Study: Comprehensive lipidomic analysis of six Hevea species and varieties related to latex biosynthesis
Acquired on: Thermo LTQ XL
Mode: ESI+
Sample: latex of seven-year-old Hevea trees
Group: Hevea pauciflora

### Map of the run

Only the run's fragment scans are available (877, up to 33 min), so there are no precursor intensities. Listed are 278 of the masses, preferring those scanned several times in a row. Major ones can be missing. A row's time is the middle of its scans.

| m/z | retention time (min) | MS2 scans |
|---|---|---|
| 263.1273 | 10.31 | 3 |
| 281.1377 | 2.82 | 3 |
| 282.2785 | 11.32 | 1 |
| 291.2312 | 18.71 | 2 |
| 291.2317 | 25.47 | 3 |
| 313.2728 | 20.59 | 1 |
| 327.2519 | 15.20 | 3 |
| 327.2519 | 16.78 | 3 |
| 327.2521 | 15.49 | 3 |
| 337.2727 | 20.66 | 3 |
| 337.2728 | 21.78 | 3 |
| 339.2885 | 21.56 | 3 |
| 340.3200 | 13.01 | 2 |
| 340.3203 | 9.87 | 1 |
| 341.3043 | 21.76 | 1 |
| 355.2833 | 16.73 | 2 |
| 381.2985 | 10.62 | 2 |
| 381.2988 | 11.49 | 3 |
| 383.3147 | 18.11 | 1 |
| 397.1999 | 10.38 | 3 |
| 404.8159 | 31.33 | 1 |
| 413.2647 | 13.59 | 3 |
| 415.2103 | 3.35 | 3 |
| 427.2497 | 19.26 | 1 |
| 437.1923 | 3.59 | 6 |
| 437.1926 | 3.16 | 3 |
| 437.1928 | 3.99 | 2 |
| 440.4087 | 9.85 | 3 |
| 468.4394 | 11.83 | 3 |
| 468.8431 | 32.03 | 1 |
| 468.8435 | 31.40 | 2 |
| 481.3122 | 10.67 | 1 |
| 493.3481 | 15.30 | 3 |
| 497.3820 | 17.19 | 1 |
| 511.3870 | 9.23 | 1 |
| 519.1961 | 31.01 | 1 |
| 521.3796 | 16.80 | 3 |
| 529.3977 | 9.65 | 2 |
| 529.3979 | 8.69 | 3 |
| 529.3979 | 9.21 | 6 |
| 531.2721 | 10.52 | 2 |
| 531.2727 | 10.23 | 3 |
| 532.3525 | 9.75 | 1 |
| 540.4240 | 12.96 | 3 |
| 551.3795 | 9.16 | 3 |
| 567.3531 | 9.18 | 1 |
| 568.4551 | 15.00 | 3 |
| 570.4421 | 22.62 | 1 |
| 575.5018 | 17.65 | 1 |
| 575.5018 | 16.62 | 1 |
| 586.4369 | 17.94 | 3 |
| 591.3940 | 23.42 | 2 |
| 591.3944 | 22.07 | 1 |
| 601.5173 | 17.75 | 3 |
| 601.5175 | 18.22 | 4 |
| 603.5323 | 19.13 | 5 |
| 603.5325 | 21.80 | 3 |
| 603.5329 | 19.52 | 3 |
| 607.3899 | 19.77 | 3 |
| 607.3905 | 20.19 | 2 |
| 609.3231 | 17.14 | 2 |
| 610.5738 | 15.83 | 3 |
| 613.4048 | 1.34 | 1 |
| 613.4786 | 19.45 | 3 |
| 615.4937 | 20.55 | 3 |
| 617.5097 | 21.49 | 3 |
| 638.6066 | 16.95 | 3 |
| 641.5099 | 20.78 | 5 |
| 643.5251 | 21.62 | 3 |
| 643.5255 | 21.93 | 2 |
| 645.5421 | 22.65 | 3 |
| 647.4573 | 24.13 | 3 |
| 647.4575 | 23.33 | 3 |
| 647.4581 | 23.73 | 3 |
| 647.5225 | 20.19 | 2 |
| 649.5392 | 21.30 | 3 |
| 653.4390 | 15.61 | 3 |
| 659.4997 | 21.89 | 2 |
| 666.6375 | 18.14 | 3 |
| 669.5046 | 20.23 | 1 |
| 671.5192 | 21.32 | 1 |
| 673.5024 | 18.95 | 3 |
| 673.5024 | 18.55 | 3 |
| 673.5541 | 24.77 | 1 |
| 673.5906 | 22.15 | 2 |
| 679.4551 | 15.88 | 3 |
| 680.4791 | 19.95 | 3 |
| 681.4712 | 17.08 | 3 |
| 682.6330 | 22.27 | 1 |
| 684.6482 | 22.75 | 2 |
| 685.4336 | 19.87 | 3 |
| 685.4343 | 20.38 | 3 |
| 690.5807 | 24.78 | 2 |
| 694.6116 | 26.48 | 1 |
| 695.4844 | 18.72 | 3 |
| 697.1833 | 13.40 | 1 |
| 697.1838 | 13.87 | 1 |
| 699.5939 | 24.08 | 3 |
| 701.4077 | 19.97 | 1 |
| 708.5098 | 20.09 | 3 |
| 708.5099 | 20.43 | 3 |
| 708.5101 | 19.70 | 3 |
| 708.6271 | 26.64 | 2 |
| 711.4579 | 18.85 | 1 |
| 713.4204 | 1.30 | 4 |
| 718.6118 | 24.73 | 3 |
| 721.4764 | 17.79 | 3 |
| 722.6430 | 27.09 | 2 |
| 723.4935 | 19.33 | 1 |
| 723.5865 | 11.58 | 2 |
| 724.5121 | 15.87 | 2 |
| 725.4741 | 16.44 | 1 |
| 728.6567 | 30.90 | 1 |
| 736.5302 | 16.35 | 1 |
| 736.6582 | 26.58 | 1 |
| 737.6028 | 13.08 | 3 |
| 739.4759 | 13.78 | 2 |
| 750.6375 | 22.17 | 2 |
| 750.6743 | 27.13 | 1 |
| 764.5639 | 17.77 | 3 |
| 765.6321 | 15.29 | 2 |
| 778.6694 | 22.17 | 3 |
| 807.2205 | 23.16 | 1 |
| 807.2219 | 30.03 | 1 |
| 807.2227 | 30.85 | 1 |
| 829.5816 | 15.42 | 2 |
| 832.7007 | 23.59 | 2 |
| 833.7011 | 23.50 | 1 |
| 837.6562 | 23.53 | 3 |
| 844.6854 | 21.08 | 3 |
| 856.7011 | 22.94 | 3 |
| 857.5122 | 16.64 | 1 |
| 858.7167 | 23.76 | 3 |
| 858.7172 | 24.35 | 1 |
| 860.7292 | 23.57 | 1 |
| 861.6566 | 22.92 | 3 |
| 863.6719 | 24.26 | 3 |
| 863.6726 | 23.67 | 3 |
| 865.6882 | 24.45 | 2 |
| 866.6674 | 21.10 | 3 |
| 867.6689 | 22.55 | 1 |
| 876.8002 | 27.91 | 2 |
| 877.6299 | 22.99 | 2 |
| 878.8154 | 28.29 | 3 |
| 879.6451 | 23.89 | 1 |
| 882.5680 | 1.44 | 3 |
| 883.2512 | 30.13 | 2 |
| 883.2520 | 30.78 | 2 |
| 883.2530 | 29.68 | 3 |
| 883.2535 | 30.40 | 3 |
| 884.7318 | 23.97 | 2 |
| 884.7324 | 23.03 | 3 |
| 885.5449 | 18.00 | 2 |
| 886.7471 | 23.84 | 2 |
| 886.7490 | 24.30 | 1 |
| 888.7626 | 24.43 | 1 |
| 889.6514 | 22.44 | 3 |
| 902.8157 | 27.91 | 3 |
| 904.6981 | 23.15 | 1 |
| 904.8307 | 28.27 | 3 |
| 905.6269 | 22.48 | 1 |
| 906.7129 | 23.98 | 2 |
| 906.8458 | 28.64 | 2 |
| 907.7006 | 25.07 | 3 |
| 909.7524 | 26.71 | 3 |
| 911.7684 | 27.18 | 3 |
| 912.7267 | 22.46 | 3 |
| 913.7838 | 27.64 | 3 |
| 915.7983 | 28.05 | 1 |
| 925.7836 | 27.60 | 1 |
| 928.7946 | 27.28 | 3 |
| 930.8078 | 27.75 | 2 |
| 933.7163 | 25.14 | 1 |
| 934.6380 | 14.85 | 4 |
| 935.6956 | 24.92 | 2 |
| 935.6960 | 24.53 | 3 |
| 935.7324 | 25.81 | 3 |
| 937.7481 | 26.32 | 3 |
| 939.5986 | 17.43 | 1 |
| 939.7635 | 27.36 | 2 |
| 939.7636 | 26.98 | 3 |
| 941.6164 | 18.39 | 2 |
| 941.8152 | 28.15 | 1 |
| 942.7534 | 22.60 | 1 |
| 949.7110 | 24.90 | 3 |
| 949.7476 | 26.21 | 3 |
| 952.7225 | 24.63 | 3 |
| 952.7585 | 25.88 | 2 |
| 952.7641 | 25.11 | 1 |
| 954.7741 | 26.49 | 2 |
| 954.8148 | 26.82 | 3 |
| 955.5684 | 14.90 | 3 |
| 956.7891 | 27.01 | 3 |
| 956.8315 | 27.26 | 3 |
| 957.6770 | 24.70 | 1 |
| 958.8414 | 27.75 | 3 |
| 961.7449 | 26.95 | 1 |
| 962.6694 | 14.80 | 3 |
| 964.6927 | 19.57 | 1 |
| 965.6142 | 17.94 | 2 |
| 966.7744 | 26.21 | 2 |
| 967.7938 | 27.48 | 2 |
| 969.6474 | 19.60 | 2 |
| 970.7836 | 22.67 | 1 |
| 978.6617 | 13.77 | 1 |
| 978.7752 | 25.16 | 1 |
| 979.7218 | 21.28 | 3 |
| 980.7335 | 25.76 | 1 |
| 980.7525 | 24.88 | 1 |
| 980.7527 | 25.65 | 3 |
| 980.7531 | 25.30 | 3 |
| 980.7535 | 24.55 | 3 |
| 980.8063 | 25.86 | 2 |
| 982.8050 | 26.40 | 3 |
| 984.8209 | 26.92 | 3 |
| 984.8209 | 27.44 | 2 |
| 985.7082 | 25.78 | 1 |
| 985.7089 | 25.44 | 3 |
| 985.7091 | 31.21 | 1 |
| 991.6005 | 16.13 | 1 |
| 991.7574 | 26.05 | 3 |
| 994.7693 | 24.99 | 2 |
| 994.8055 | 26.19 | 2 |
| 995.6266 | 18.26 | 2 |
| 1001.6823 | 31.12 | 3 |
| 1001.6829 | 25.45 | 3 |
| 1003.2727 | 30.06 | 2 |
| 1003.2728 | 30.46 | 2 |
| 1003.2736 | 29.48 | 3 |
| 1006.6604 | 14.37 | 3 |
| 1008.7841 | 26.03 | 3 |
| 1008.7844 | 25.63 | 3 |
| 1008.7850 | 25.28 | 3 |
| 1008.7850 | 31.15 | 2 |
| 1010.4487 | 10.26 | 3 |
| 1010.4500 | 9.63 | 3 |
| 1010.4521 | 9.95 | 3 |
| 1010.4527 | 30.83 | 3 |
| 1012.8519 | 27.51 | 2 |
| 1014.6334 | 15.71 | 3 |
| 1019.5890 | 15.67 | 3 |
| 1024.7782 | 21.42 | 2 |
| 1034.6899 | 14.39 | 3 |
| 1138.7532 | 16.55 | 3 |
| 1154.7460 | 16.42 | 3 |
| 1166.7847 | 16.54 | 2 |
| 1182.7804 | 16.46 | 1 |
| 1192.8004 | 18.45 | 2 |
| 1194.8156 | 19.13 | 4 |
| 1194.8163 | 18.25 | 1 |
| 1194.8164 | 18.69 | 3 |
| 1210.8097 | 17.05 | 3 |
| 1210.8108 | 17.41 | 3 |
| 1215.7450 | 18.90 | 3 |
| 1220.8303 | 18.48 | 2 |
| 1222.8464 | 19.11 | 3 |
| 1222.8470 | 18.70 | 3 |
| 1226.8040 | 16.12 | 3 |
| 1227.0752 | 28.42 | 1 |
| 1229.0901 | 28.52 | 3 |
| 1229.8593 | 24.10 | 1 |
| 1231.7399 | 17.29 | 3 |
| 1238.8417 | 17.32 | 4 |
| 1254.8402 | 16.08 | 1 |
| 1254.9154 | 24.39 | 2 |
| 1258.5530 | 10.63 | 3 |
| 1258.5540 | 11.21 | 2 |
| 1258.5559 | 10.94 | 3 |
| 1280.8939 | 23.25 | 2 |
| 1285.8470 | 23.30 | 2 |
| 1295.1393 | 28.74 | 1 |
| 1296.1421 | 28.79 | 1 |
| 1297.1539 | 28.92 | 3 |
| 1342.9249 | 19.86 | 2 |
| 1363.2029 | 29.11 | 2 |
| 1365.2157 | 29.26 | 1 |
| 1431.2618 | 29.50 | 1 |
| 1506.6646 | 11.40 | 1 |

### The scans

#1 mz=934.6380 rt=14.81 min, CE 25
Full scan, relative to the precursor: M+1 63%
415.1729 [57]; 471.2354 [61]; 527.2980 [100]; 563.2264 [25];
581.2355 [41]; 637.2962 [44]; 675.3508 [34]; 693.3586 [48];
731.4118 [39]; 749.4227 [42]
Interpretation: Tentatively CC(C)(C)c1cc(CCC(=O)OCC(CO)(COC(=O)CCc2cc(C(C)(C)C)c(O)c(C(C)(C)C)c2)COC(=O)CCc2cc(C(C)(C)C)c(O)c(C(C)(C)C)c2)cc(C(C)(C)C)c1O (C56H84O10, [M+NH4]+). (p = 0.66).
Structure candidates for C56H84O10 [M+NH4]+, most likely first: CC(C)(C)c1cc(CCC(=O)OCC(CO)(COC(=O)CCc2cc(C(C)(C)C)c(O)c(C(C)(C)C)c2)COC(=O)CCc2cc(C(C)(C)C)c(O)c(C(C)(C)C)c2)cc(C(C)(C)C)c1O 0.66; something else 0.34

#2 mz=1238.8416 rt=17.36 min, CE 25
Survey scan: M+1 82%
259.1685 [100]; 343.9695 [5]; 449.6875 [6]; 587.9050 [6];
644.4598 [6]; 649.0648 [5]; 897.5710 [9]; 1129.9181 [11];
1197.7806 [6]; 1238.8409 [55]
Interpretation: Likely formula C63H113N11O12 ([M+Na]+, ion C63H113N11NaO12+). (p = 0.87) Likely class: Peptidomimetics. A better scan would help confirm this.

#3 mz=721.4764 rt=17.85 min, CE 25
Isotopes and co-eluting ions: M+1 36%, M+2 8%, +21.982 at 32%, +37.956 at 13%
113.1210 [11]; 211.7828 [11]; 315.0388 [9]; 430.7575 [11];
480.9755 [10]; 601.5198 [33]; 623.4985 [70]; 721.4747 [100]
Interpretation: Mass differences fit H3PO4 to 623.4985. Likely formula C39H71O8P ([M+Na]+, ion C39H71NaO8P+).

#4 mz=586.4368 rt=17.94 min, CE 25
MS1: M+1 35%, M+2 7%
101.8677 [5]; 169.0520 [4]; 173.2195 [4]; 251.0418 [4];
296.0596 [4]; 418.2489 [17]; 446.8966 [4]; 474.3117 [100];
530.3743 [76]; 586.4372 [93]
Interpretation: Likely formula C36H60NO3P ([M+H]+, ion C36H61NO3P+). (p = 0.77). Likely class: Benzene and substituted derivatives. A better scan would help confirm this.
Structure candidates for C36H60NO3P [M+H]+, most likely first: CCCCN(CCCC)P(=O)(Oc1ccc(C(C)(C)C)cc1C(C)(C)C)Oc1ccc(C(C)(C)C)cc1C(C)(C)C (in silico) 0.09; CC(C)(C)c1cc(C(C)(C)C)c(OP(N)(=O)Oc2c(C(C)(C)C)cc(C(C)(C)C)cc2C(C)(C)C)c(C(C)(C)C)c1 (in silico) 0.03; something else 0.88

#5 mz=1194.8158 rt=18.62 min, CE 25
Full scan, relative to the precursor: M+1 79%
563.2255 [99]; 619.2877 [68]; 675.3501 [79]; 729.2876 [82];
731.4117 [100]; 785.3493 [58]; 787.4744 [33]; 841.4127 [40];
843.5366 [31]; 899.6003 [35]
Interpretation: Best structure, with high confidence: Antioxidant 1010, CC(C)(C)c1cc(CCC(=O)OCC(COC(=O)CCc2cc(C(C)(C)C)c(O)c(C(C)(C)C)c2)(COC(=O)CCc2cc(C(C)(C)C)c(O)c(C(C)(C)C)c2)COC(=O)CCc2cc(C(C)(C)C)c(O)c(C(C)(C)C)c2)cc(C(C)(C)C)c1O (C73H108O12, [M+NH4]+). (p = 0.94)

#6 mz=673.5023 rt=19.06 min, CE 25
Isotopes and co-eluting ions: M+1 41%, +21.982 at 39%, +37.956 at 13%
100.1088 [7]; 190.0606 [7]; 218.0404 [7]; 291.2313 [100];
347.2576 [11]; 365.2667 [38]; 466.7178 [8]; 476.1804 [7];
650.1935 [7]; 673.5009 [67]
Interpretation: Likely formula C41H68O7 ([M+H]+, ion C41H69O7+). (p = 0.95). Likely class: Fatty Acyls.
Structure candidates for C41H68O7 [M+H]+, most likely first: CCCCCc1cc(C)c(CCCCCCCCC(=O)OCC(CO)OC(=O)CCCCCCCCc2oc(CCCCC)cc2C)o1 0.51; CCCCCc1cc(C)c(CCCCCCCCC(=O)OCC(CO)OC(=O)CCCCCCCCCCc2oc(CCC)cc2C)o1 0.16; CCCCCc1cc(C)c(CCCCCCCCC(=O)OC(CO)COC(=O)CCCCCCCCCCc2oc(CCC)cc2C)o1 0.03; something else 0.30

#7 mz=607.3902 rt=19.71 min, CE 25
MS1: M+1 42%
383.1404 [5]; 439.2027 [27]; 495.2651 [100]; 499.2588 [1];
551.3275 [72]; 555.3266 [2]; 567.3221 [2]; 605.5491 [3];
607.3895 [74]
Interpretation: Likely formula C38H55O4P ([M+H]+, ion C38H56O4P+).

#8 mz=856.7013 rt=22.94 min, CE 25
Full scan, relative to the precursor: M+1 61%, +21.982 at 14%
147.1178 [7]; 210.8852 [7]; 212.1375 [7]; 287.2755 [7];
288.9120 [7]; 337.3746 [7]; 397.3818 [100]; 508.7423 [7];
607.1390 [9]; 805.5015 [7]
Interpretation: [M+NH4]+ of C53H90O7: CCCCCC=CCC=CCCCCCCCC(=O)OCC1OC(OC2CCC3(C)C(=CCC4C3CCC3(C)C(C(C)CCC(CC)C(C)C)CCC43)C2)C(O)C(O)C1O, or an isomer much like it. (p = 1.00). Likely class: Steroids and steroid derivatives.
Structure candidates for C53H90O7 [M+NH4]+, most likely first: CCCCCC=CCC=CCCCCCCCC(=O)OCC1OC(OC2CCC3(C)C(=CCC4C3CCC3(C)C(C(C)CCC(CC)C(C)C)CCC43)C2)C(O)C(O)C1O 0.36; CCCCCCC=CCC=CCCCCCCC(=O)OCC1OC(OC2CCC3(C)C(=CCC4C3CCC3(C)C(C(C)CCC(CC)C(C)C)CCC43)C2)C(O)C(O)C1O 0.12; CCCCCCC=CCC=CCCCCCCCC(=O)OCC1OC(OC2CCC3(C)C(=CCC4C3CCC3(C)C(C(C)CCC(C)C(C)C)CCC43)C2)C(O)C(O)C1O 0.11; CCCCCCCCCC=CCCCCCCCC(=O)OCC1OC(OC2CCC3(C)C(=CCC4C3CCC3(C)C(C(C)C=CC(C)C(C)C)CCC43)C2)C(O)C(O)C1O 0.08; CCCCCC=CCC=CCCCCCCCC(=O)OC1C(O)C(CO)OC(OC2CCC3(C)C(=CCC4C3CCC3(C)C(C(C)CCC(CC)C(C)C)CCC43)C2)C1O 0.04; something else 0.29

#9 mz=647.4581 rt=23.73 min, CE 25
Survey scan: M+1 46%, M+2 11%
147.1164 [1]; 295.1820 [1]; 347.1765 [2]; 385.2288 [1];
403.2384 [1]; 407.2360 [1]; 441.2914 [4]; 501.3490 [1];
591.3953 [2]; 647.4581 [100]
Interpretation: Likely formula C42H63O3P ([M+H]+, ion C42H64O3P+).

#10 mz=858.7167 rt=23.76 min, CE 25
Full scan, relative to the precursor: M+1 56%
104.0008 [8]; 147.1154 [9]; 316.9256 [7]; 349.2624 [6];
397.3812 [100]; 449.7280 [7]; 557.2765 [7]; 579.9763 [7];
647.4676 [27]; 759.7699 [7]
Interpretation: [M+NH4]+ of C53H92O7; a weak lead is Sitoindoside II, CCCCCCCCC=CCCCCCCCC(=O)OCC1OC(OC2CCC3(C)C(=CCC4C3CCC3(C)C(C(C)CCC(CC)C(C)C)CCC43)C2)C(O)C(O)C1O or something close to it. (p = 0.57)

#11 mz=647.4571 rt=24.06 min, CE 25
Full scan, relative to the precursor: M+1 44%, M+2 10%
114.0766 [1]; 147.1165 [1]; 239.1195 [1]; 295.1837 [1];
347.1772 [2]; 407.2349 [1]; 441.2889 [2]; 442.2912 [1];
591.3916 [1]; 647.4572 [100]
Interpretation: Mass differences fit C4H8 to 591.3916. Likely formula C42H63O3P ([M+H]+, ion C42H64O3P+). (p = 0.80) Likely class: Benzene and substituted derivatives.

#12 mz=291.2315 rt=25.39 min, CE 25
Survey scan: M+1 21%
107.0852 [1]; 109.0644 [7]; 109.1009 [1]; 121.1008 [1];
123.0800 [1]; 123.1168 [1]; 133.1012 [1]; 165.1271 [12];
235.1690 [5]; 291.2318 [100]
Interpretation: Mass differences fit C4H8 to 235.1690. Likely formula C19H30O2 ([M+H]+, ion C19H31O2+). (p = 0.83)

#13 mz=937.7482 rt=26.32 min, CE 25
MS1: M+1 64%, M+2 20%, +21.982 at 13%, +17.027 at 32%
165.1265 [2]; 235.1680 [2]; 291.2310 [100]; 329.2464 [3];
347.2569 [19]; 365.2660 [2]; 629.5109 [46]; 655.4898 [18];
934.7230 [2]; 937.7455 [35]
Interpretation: Likely formula C59H100O8 ([M+H]+, ion C59H101O8+). (p = 0.83) Likely class: Glycerolipids.

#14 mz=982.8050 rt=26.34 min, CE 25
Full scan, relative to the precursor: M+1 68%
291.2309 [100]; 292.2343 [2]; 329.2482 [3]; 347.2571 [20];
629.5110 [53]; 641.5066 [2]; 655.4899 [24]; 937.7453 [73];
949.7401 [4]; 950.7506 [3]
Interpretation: Mass differences fit C2H7N to 937.7453. Likely formula C61H104O8 ([M+NH4]+, ion C61H108NO8+). (p = 0.85) Likely class: Glycerolipids.

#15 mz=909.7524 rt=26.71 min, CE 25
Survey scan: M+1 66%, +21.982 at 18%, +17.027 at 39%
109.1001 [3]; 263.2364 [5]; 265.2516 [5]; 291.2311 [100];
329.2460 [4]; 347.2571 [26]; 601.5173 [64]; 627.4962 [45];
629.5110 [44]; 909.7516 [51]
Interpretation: Likely formula C58H100O7 ([M+H]+, ion C58H101O7+). (p = 0.94). Likely class: Glycerolipids.
Structure candidates for C58H100O7 [M+H]+, most likely first: CCCCCC=CCC=CCCCCCCCC(=O)OC(COC(=O)CCCCCCCC=CCCCCCCCC)COC(=O)CCCCCCCCc1oc(CCCCC)cc1C (in silico) 0.17; something else 0.83

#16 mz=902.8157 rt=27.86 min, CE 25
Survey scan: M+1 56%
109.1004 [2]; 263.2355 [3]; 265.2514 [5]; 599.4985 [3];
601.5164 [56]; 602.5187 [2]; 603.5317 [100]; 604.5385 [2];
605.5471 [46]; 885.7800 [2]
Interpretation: triacylglycerol; TG 54:3; C57H104O6; [M+NH4]+.

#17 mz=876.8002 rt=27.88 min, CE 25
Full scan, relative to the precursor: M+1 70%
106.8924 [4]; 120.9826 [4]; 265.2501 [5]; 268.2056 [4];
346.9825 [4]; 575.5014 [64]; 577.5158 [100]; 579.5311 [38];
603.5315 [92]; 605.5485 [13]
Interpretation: Lipid: TG 52:2 (C55H102O6, [M+NH4]+). Only the total of carbons and double bonds is known.

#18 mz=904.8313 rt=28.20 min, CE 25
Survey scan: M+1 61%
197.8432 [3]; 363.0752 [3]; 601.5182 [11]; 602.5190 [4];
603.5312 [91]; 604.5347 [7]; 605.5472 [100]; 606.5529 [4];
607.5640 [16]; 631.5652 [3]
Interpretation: Lipid: TG 54:2 (C57H106O6, [M+NH4]+). Only the total of carbons and double bonds is known.

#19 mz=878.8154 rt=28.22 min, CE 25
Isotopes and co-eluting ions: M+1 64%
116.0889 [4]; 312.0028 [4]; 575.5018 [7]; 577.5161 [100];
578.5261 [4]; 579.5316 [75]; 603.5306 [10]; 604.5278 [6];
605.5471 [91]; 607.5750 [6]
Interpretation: triacylglycerol; TG 52:1; C55H104O6; [M+NH4]+.

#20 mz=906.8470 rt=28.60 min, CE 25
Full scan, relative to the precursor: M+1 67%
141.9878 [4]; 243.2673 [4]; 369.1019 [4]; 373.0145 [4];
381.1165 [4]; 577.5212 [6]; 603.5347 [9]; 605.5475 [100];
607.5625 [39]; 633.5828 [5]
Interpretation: triacylglycerol; TG 54:1; C57H108O6; [M+NH4]+. Sum composition; the individual chains are not resolved.

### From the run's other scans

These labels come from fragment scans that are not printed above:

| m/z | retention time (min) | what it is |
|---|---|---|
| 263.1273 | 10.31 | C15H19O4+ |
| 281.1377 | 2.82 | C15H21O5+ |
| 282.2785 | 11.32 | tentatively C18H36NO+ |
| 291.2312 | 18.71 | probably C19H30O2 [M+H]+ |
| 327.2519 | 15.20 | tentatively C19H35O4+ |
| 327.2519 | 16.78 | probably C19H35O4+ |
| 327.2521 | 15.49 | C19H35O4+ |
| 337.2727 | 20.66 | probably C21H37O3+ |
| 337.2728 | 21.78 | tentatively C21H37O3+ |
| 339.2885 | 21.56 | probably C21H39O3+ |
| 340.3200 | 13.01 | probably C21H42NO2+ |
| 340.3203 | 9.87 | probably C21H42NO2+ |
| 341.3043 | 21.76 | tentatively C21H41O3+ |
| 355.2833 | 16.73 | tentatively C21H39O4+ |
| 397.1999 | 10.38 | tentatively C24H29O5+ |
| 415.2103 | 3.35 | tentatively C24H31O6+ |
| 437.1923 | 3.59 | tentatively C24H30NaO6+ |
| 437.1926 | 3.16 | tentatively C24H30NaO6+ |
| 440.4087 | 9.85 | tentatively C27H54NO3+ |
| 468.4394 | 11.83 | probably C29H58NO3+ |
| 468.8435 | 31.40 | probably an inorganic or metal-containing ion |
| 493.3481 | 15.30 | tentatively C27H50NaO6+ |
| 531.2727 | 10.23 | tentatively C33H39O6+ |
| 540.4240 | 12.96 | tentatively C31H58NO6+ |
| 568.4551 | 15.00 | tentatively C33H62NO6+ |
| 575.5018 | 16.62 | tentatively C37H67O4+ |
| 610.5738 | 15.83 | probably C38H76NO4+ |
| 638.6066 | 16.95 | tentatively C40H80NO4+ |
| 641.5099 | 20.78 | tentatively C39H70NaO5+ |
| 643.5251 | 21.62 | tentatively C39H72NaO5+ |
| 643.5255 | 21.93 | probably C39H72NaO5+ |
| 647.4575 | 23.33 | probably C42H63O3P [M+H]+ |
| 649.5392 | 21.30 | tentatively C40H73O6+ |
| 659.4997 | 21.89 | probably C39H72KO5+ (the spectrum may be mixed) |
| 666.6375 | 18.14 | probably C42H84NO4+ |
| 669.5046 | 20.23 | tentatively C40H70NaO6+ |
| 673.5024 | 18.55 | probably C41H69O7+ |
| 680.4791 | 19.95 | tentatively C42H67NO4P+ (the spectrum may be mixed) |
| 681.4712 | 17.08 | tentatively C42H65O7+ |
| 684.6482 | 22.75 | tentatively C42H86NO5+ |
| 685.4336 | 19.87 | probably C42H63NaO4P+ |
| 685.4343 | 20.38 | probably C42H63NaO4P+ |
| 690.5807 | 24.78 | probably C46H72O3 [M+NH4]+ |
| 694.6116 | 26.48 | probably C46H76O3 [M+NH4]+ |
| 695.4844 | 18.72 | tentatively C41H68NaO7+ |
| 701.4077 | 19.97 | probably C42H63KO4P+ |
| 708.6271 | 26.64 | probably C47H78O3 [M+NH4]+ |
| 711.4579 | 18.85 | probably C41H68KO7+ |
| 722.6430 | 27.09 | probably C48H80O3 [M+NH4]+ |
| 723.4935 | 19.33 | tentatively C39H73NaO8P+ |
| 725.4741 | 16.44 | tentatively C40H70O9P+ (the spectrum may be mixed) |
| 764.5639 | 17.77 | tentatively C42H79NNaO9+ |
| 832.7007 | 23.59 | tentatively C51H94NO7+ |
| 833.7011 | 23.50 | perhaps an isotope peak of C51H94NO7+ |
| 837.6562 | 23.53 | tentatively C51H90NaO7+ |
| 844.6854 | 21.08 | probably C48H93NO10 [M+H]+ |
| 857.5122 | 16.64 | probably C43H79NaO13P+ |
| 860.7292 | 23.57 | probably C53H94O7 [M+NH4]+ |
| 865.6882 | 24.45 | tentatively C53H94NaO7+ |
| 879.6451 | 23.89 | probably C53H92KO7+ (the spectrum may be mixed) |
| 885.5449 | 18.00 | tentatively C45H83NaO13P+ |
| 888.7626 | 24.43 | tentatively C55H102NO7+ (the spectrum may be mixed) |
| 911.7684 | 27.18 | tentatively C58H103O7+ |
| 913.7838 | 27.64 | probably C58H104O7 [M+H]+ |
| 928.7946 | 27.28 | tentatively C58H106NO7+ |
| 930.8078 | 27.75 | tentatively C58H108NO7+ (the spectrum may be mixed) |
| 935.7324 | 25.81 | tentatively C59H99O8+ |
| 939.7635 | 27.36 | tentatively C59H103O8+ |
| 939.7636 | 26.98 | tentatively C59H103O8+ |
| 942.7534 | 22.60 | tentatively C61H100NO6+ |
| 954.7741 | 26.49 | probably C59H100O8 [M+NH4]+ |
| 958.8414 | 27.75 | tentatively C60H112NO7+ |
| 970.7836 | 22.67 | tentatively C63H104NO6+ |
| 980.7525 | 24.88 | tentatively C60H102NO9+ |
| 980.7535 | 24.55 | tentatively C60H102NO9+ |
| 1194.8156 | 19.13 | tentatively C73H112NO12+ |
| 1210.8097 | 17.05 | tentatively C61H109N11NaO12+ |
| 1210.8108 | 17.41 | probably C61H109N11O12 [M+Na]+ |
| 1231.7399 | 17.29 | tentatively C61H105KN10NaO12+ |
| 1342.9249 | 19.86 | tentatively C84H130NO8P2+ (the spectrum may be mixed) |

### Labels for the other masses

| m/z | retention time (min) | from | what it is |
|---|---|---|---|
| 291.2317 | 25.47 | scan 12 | probably C19H30O2 [M+H]+ |
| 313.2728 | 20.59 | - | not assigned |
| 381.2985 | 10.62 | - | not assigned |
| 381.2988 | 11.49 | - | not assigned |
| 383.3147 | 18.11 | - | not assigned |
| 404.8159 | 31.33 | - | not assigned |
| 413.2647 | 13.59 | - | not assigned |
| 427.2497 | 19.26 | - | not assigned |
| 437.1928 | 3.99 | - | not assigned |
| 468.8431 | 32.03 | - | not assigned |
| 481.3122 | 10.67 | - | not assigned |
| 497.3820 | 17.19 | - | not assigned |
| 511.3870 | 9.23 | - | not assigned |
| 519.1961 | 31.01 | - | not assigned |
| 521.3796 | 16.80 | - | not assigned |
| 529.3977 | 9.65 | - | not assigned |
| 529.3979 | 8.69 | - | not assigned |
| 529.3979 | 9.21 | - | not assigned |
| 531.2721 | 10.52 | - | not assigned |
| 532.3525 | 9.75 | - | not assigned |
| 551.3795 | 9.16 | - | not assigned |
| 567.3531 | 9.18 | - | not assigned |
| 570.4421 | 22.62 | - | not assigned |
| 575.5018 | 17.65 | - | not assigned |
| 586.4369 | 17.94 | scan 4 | probably C36H60NO3P [M+H]+ |
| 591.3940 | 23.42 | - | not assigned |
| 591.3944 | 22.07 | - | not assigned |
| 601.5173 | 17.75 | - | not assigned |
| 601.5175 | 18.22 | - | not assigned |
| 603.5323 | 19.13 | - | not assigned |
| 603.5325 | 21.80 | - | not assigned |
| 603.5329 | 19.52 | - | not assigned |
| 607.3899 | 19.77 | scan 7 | probably C38H55O4P [M+H]+ |
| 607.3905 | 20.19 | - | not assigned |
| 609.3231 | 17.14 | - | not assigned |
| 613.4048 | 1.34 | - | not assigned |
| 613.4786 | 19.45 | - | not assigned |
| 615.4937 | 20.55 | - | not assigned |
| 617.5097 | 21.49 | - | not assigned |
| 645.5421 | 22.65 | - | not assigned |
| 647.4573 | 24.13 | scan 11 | probably C42H63O3P [M+H]+ |
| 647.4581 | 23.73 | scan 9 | probably C42H63O3P [M+H]+ |
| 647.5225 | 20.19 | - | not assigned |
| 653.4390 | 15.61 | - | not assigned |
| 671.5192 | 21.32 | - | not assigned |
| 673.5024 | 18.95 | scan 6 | probably C41H68O7 [M+H]+ |
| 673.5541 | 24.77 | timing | probably [M+H]+ of the molecule that gives 690.5807 (C46H72O3) |
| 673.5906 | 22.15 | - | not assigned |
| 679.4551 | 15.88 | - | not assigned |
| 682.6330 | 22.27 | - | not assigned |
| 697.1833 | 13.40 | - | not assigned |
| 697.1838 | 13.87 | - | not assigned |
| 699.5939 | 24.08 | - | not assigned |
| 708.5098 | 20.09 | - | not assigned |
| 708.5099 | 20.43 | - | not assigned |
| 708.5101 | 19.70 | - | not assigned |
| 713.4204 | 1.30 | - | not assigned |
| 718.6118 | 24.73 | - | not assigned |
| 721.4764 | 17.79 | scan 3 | probably C39H71O8P [M+Na]+ |
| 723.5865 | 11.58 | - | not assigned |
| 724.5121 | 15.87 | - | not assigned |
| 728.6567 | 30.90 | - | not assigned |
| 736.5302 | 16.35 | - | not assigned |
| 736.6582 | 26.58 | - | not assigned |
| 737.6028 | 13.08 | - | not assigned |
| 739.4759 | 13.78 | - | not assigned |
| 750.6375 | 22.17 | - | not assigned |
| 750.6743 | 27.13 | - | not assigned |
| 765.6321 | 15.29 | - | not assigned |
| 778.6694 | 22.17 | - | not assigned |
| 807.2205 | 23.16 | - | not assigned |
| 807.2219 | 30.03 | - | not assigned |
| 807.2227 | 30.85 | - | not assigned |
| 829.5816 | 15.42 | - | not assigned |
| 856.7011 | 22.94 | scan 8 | CCCCCC=CCC=CCCCCCCCC(=O)OCC1OC(OC2CCC3(C)C(=CCC4C3CCC3(C)C(C(C)CCC(CC)C(C)C)CCC43)C2)C(O)C(O)C1O or an isomer, C53H90O7 [M+NH4]+ |
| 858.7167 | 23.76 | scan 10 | tentatively Sitoindoside II or an isomer, C53H92O7 [M+NH4]+ |
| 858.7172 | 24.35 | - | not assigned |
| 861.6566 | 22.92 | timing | probably [M+Na]+ of the molecule that gives 856.7011 (C53H90O7) |
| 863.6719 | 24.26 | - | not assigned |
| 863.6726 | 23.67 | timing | probably [M+Na]+ of the molecule that gives 858.7167 (tentatively Sitoindoside II or an isomer) |
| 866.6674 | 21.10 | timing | probably [M+Na]+ of the molecule that gives 844.6854 (C48H93NO10) |
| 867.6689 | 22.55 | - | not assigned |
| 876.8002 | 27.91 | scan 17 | TG 52:2, C55H102O6 [M+NH4]+ |
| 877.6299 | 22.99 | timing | probably [M+K]+ of the molecule that gives 856.7011 (C53H90O7) |
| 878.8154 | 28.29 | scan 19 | TG 52:1, C55H104O6 [M+NH4]+ |
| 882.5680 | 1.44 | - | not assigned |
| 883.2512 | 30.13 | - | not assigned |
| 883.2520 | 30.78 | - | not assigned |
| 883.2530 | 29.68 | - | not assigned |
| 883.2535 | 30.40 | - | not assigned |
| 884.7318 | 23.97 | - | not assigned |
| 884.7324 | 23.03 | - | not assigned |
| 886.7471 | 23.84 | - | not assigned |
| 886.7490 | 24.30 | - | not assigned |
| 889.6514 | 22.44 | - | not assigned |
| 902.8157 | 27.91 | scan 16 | TG 54:3, C57H104O6 [M+NH4]+ |
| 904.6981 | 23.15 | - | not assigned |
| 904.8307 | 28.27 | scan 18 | TG 54:2, C57H106O6 [M+NH4]+ |
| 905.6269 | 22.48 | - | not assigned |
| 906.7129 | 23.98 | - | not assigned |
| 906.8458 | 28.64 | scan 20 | TG 54:1, C57H108O6 [M+NH4]+ |
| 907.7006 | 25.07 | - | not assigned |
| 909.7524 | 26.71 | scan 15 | probably C58H100O7 [M+H]+ |
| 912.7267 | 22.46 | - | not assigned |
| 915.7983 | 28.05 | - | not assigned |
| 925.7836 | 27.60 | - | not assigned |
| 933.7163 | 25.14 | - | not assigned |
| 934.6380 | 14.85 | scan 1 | tentatively CC(C)(C)c1cc(CCC(=O)OCC(CO)(COC(=O)CCc2cc(C(C)(C)C)c(O)c(C(C)(C)C)c2)COC(=O)CCc2cc(C(C)(C)C)c(O)c(C(C)(C)C)c2)cc(C(C)(C)C)c1O, C56H84O10 [M+NH4]+, usually a lab contaminant |
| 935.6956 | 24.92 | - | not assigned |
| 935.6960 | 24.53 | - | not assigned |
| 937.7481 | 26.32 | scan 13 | probably C59H100O8 [M+H]+ |
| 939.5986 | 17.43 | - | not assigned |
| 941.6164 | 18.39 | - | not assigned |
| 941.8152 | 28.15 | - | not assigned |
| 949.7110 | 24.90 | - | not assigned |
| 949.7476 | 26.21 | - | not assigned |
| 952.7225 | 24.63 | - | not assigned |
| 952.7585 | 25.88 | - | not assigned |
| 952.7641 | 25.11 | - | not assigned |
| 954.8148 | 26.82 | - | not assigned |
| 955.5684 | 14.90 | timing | probably [M+K]+ of the molecule that gives 934.6380 (C56H84O10), usually a lab contaminant |
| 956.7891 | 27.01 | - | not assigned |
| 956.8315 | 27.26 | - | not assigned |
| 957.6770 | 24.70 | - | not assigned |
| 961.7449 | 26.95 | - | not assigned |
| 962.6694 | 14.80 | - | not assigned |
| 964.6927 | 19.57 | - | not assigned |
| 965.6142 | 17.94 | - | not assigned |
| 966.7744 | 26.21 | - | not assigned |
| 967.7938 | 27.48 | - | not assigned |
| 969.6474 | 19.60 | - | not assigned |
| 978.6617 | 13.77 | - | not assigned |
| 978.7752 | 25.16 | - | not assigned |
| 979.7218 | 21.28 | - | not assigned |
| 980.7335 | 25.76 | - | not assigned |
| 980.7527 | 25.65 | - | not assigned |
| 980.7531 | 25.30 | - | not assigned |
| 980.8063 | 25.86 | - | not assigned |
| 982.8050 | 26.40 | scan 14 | probably C61H104O8 [M+NH4]+ |
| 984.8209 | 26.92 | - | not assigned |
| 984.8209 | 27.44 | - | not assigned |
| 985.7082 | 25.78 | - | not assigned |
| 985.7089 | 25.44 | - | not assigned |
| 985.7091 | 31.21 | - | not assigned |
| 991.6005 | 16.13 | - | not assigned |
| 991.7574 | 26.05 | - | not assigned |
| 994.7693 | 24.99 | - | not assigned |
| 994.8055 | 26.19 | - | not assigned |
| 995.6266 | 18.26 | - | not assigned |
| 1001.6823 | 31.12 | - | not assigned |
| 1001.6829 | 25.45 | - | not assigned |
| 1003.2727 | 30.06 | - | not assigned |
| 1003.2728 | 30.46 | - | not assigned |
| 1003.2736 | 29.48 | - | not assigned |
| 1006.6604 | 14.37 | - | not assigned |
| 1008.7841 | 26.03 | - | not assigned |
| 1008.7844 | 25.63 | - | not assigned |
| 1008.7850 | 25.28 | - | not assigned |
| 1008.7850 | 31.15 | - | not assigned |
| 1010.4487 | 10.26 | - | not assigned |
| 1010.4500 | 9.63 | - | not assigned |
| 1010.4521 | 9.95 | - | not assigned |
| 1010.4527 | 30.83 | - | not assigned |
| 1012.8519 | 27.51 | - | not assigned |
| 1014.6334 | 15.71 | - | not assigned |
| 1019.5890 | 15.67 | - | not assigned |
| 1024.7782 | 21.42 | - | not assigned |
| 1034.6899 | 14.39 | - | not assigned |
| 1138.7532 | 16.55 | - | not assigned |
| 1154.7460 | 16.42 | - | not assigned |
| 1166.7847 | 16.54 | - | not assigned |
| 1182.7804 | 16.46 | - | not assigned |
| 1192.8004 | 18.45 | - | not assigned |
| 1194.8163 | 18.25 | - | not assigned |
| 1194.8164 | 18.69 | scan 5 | Antioxidant 1010, C73H108O12 [M+NH4]+, usually a lab contaminant |
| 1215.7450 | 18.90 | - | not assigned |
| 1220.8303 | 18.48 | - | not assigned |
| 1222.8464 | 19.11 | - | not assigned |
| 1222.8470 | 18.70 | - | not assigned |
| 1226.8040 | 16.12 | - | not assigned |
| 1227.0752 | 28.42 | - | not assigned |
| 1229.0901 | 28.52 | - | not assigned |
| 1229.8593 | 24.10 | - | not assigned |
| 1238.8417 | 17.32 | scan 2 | probably C63H113N11O12 [M+Na]+ |
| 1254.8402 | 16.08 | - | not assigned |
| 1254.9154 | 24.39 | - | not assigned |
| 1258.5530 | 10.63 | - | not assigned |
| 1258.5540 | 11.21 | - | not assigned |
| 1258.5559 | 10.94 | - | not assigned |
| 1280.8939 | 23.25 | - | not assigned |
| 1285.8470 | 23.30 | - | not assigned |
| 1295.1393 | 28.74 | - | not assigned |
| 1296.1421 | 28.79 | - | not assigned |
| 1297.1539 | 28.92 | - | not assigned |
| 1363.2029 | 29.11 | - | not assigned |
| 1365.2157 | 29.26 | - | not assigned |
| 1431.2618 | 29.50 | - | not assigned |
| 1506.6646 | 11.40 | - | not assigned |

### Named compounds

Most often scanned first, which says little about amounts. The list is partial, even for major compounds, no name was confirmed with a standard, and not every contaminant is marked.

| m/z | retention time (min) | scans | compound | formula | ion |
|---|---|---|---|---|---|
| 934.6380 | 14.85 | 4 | tentatively CC(C)(C)c1cc(CCC(=O)OCC(CO)(COC(=O)CCc2cc(C(C)(C)C)c(O)c(C(C)(C)C)c2)COC(=O)CCc2cc(C(C)(C)C)c(O)c(C(C)(C)C)c2)cc(C(C)(C)C)c1O, usually a lab contaminant | C56H84O10 | [M+NH4]+ |
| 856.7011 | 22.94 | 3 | CCCCCC=CCC=CCCCCCCCC(=O)OCC1OC(OC2CCC3(C)C(=CCC4C3CCC3(C)C(C(C)CCC(CC)C(C)C)CCC43)C2)C(O)C(O)C1O or an isomer | C53H90O7 | [M+NH4]+ |
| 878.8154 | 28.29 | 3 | TG 52:1 | C55H104O6 | [M+NH4]+ |
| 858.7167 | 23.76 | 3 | tentatively Sitoindoside II or an isomer | C53H92O7 | [M+NH4]+ |
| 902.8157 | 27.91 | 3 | TG 54:3 | C57H104O6 | [M+NH4]+ |
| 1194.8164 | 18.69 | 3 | Antioxidant 1010, usually a lab contaminant | C73H108O12 | [M+NH4]+ |
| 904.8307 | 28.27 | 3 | TG 54:2 | C57H106O6 | [M+NH4]+ |
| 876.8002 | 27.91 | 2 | TG 52:2 | C55H102O6 | [M+NH4]+ |
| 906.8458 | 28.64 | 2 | TG 54:1 | C57H108O6 | [M+NH4]+ |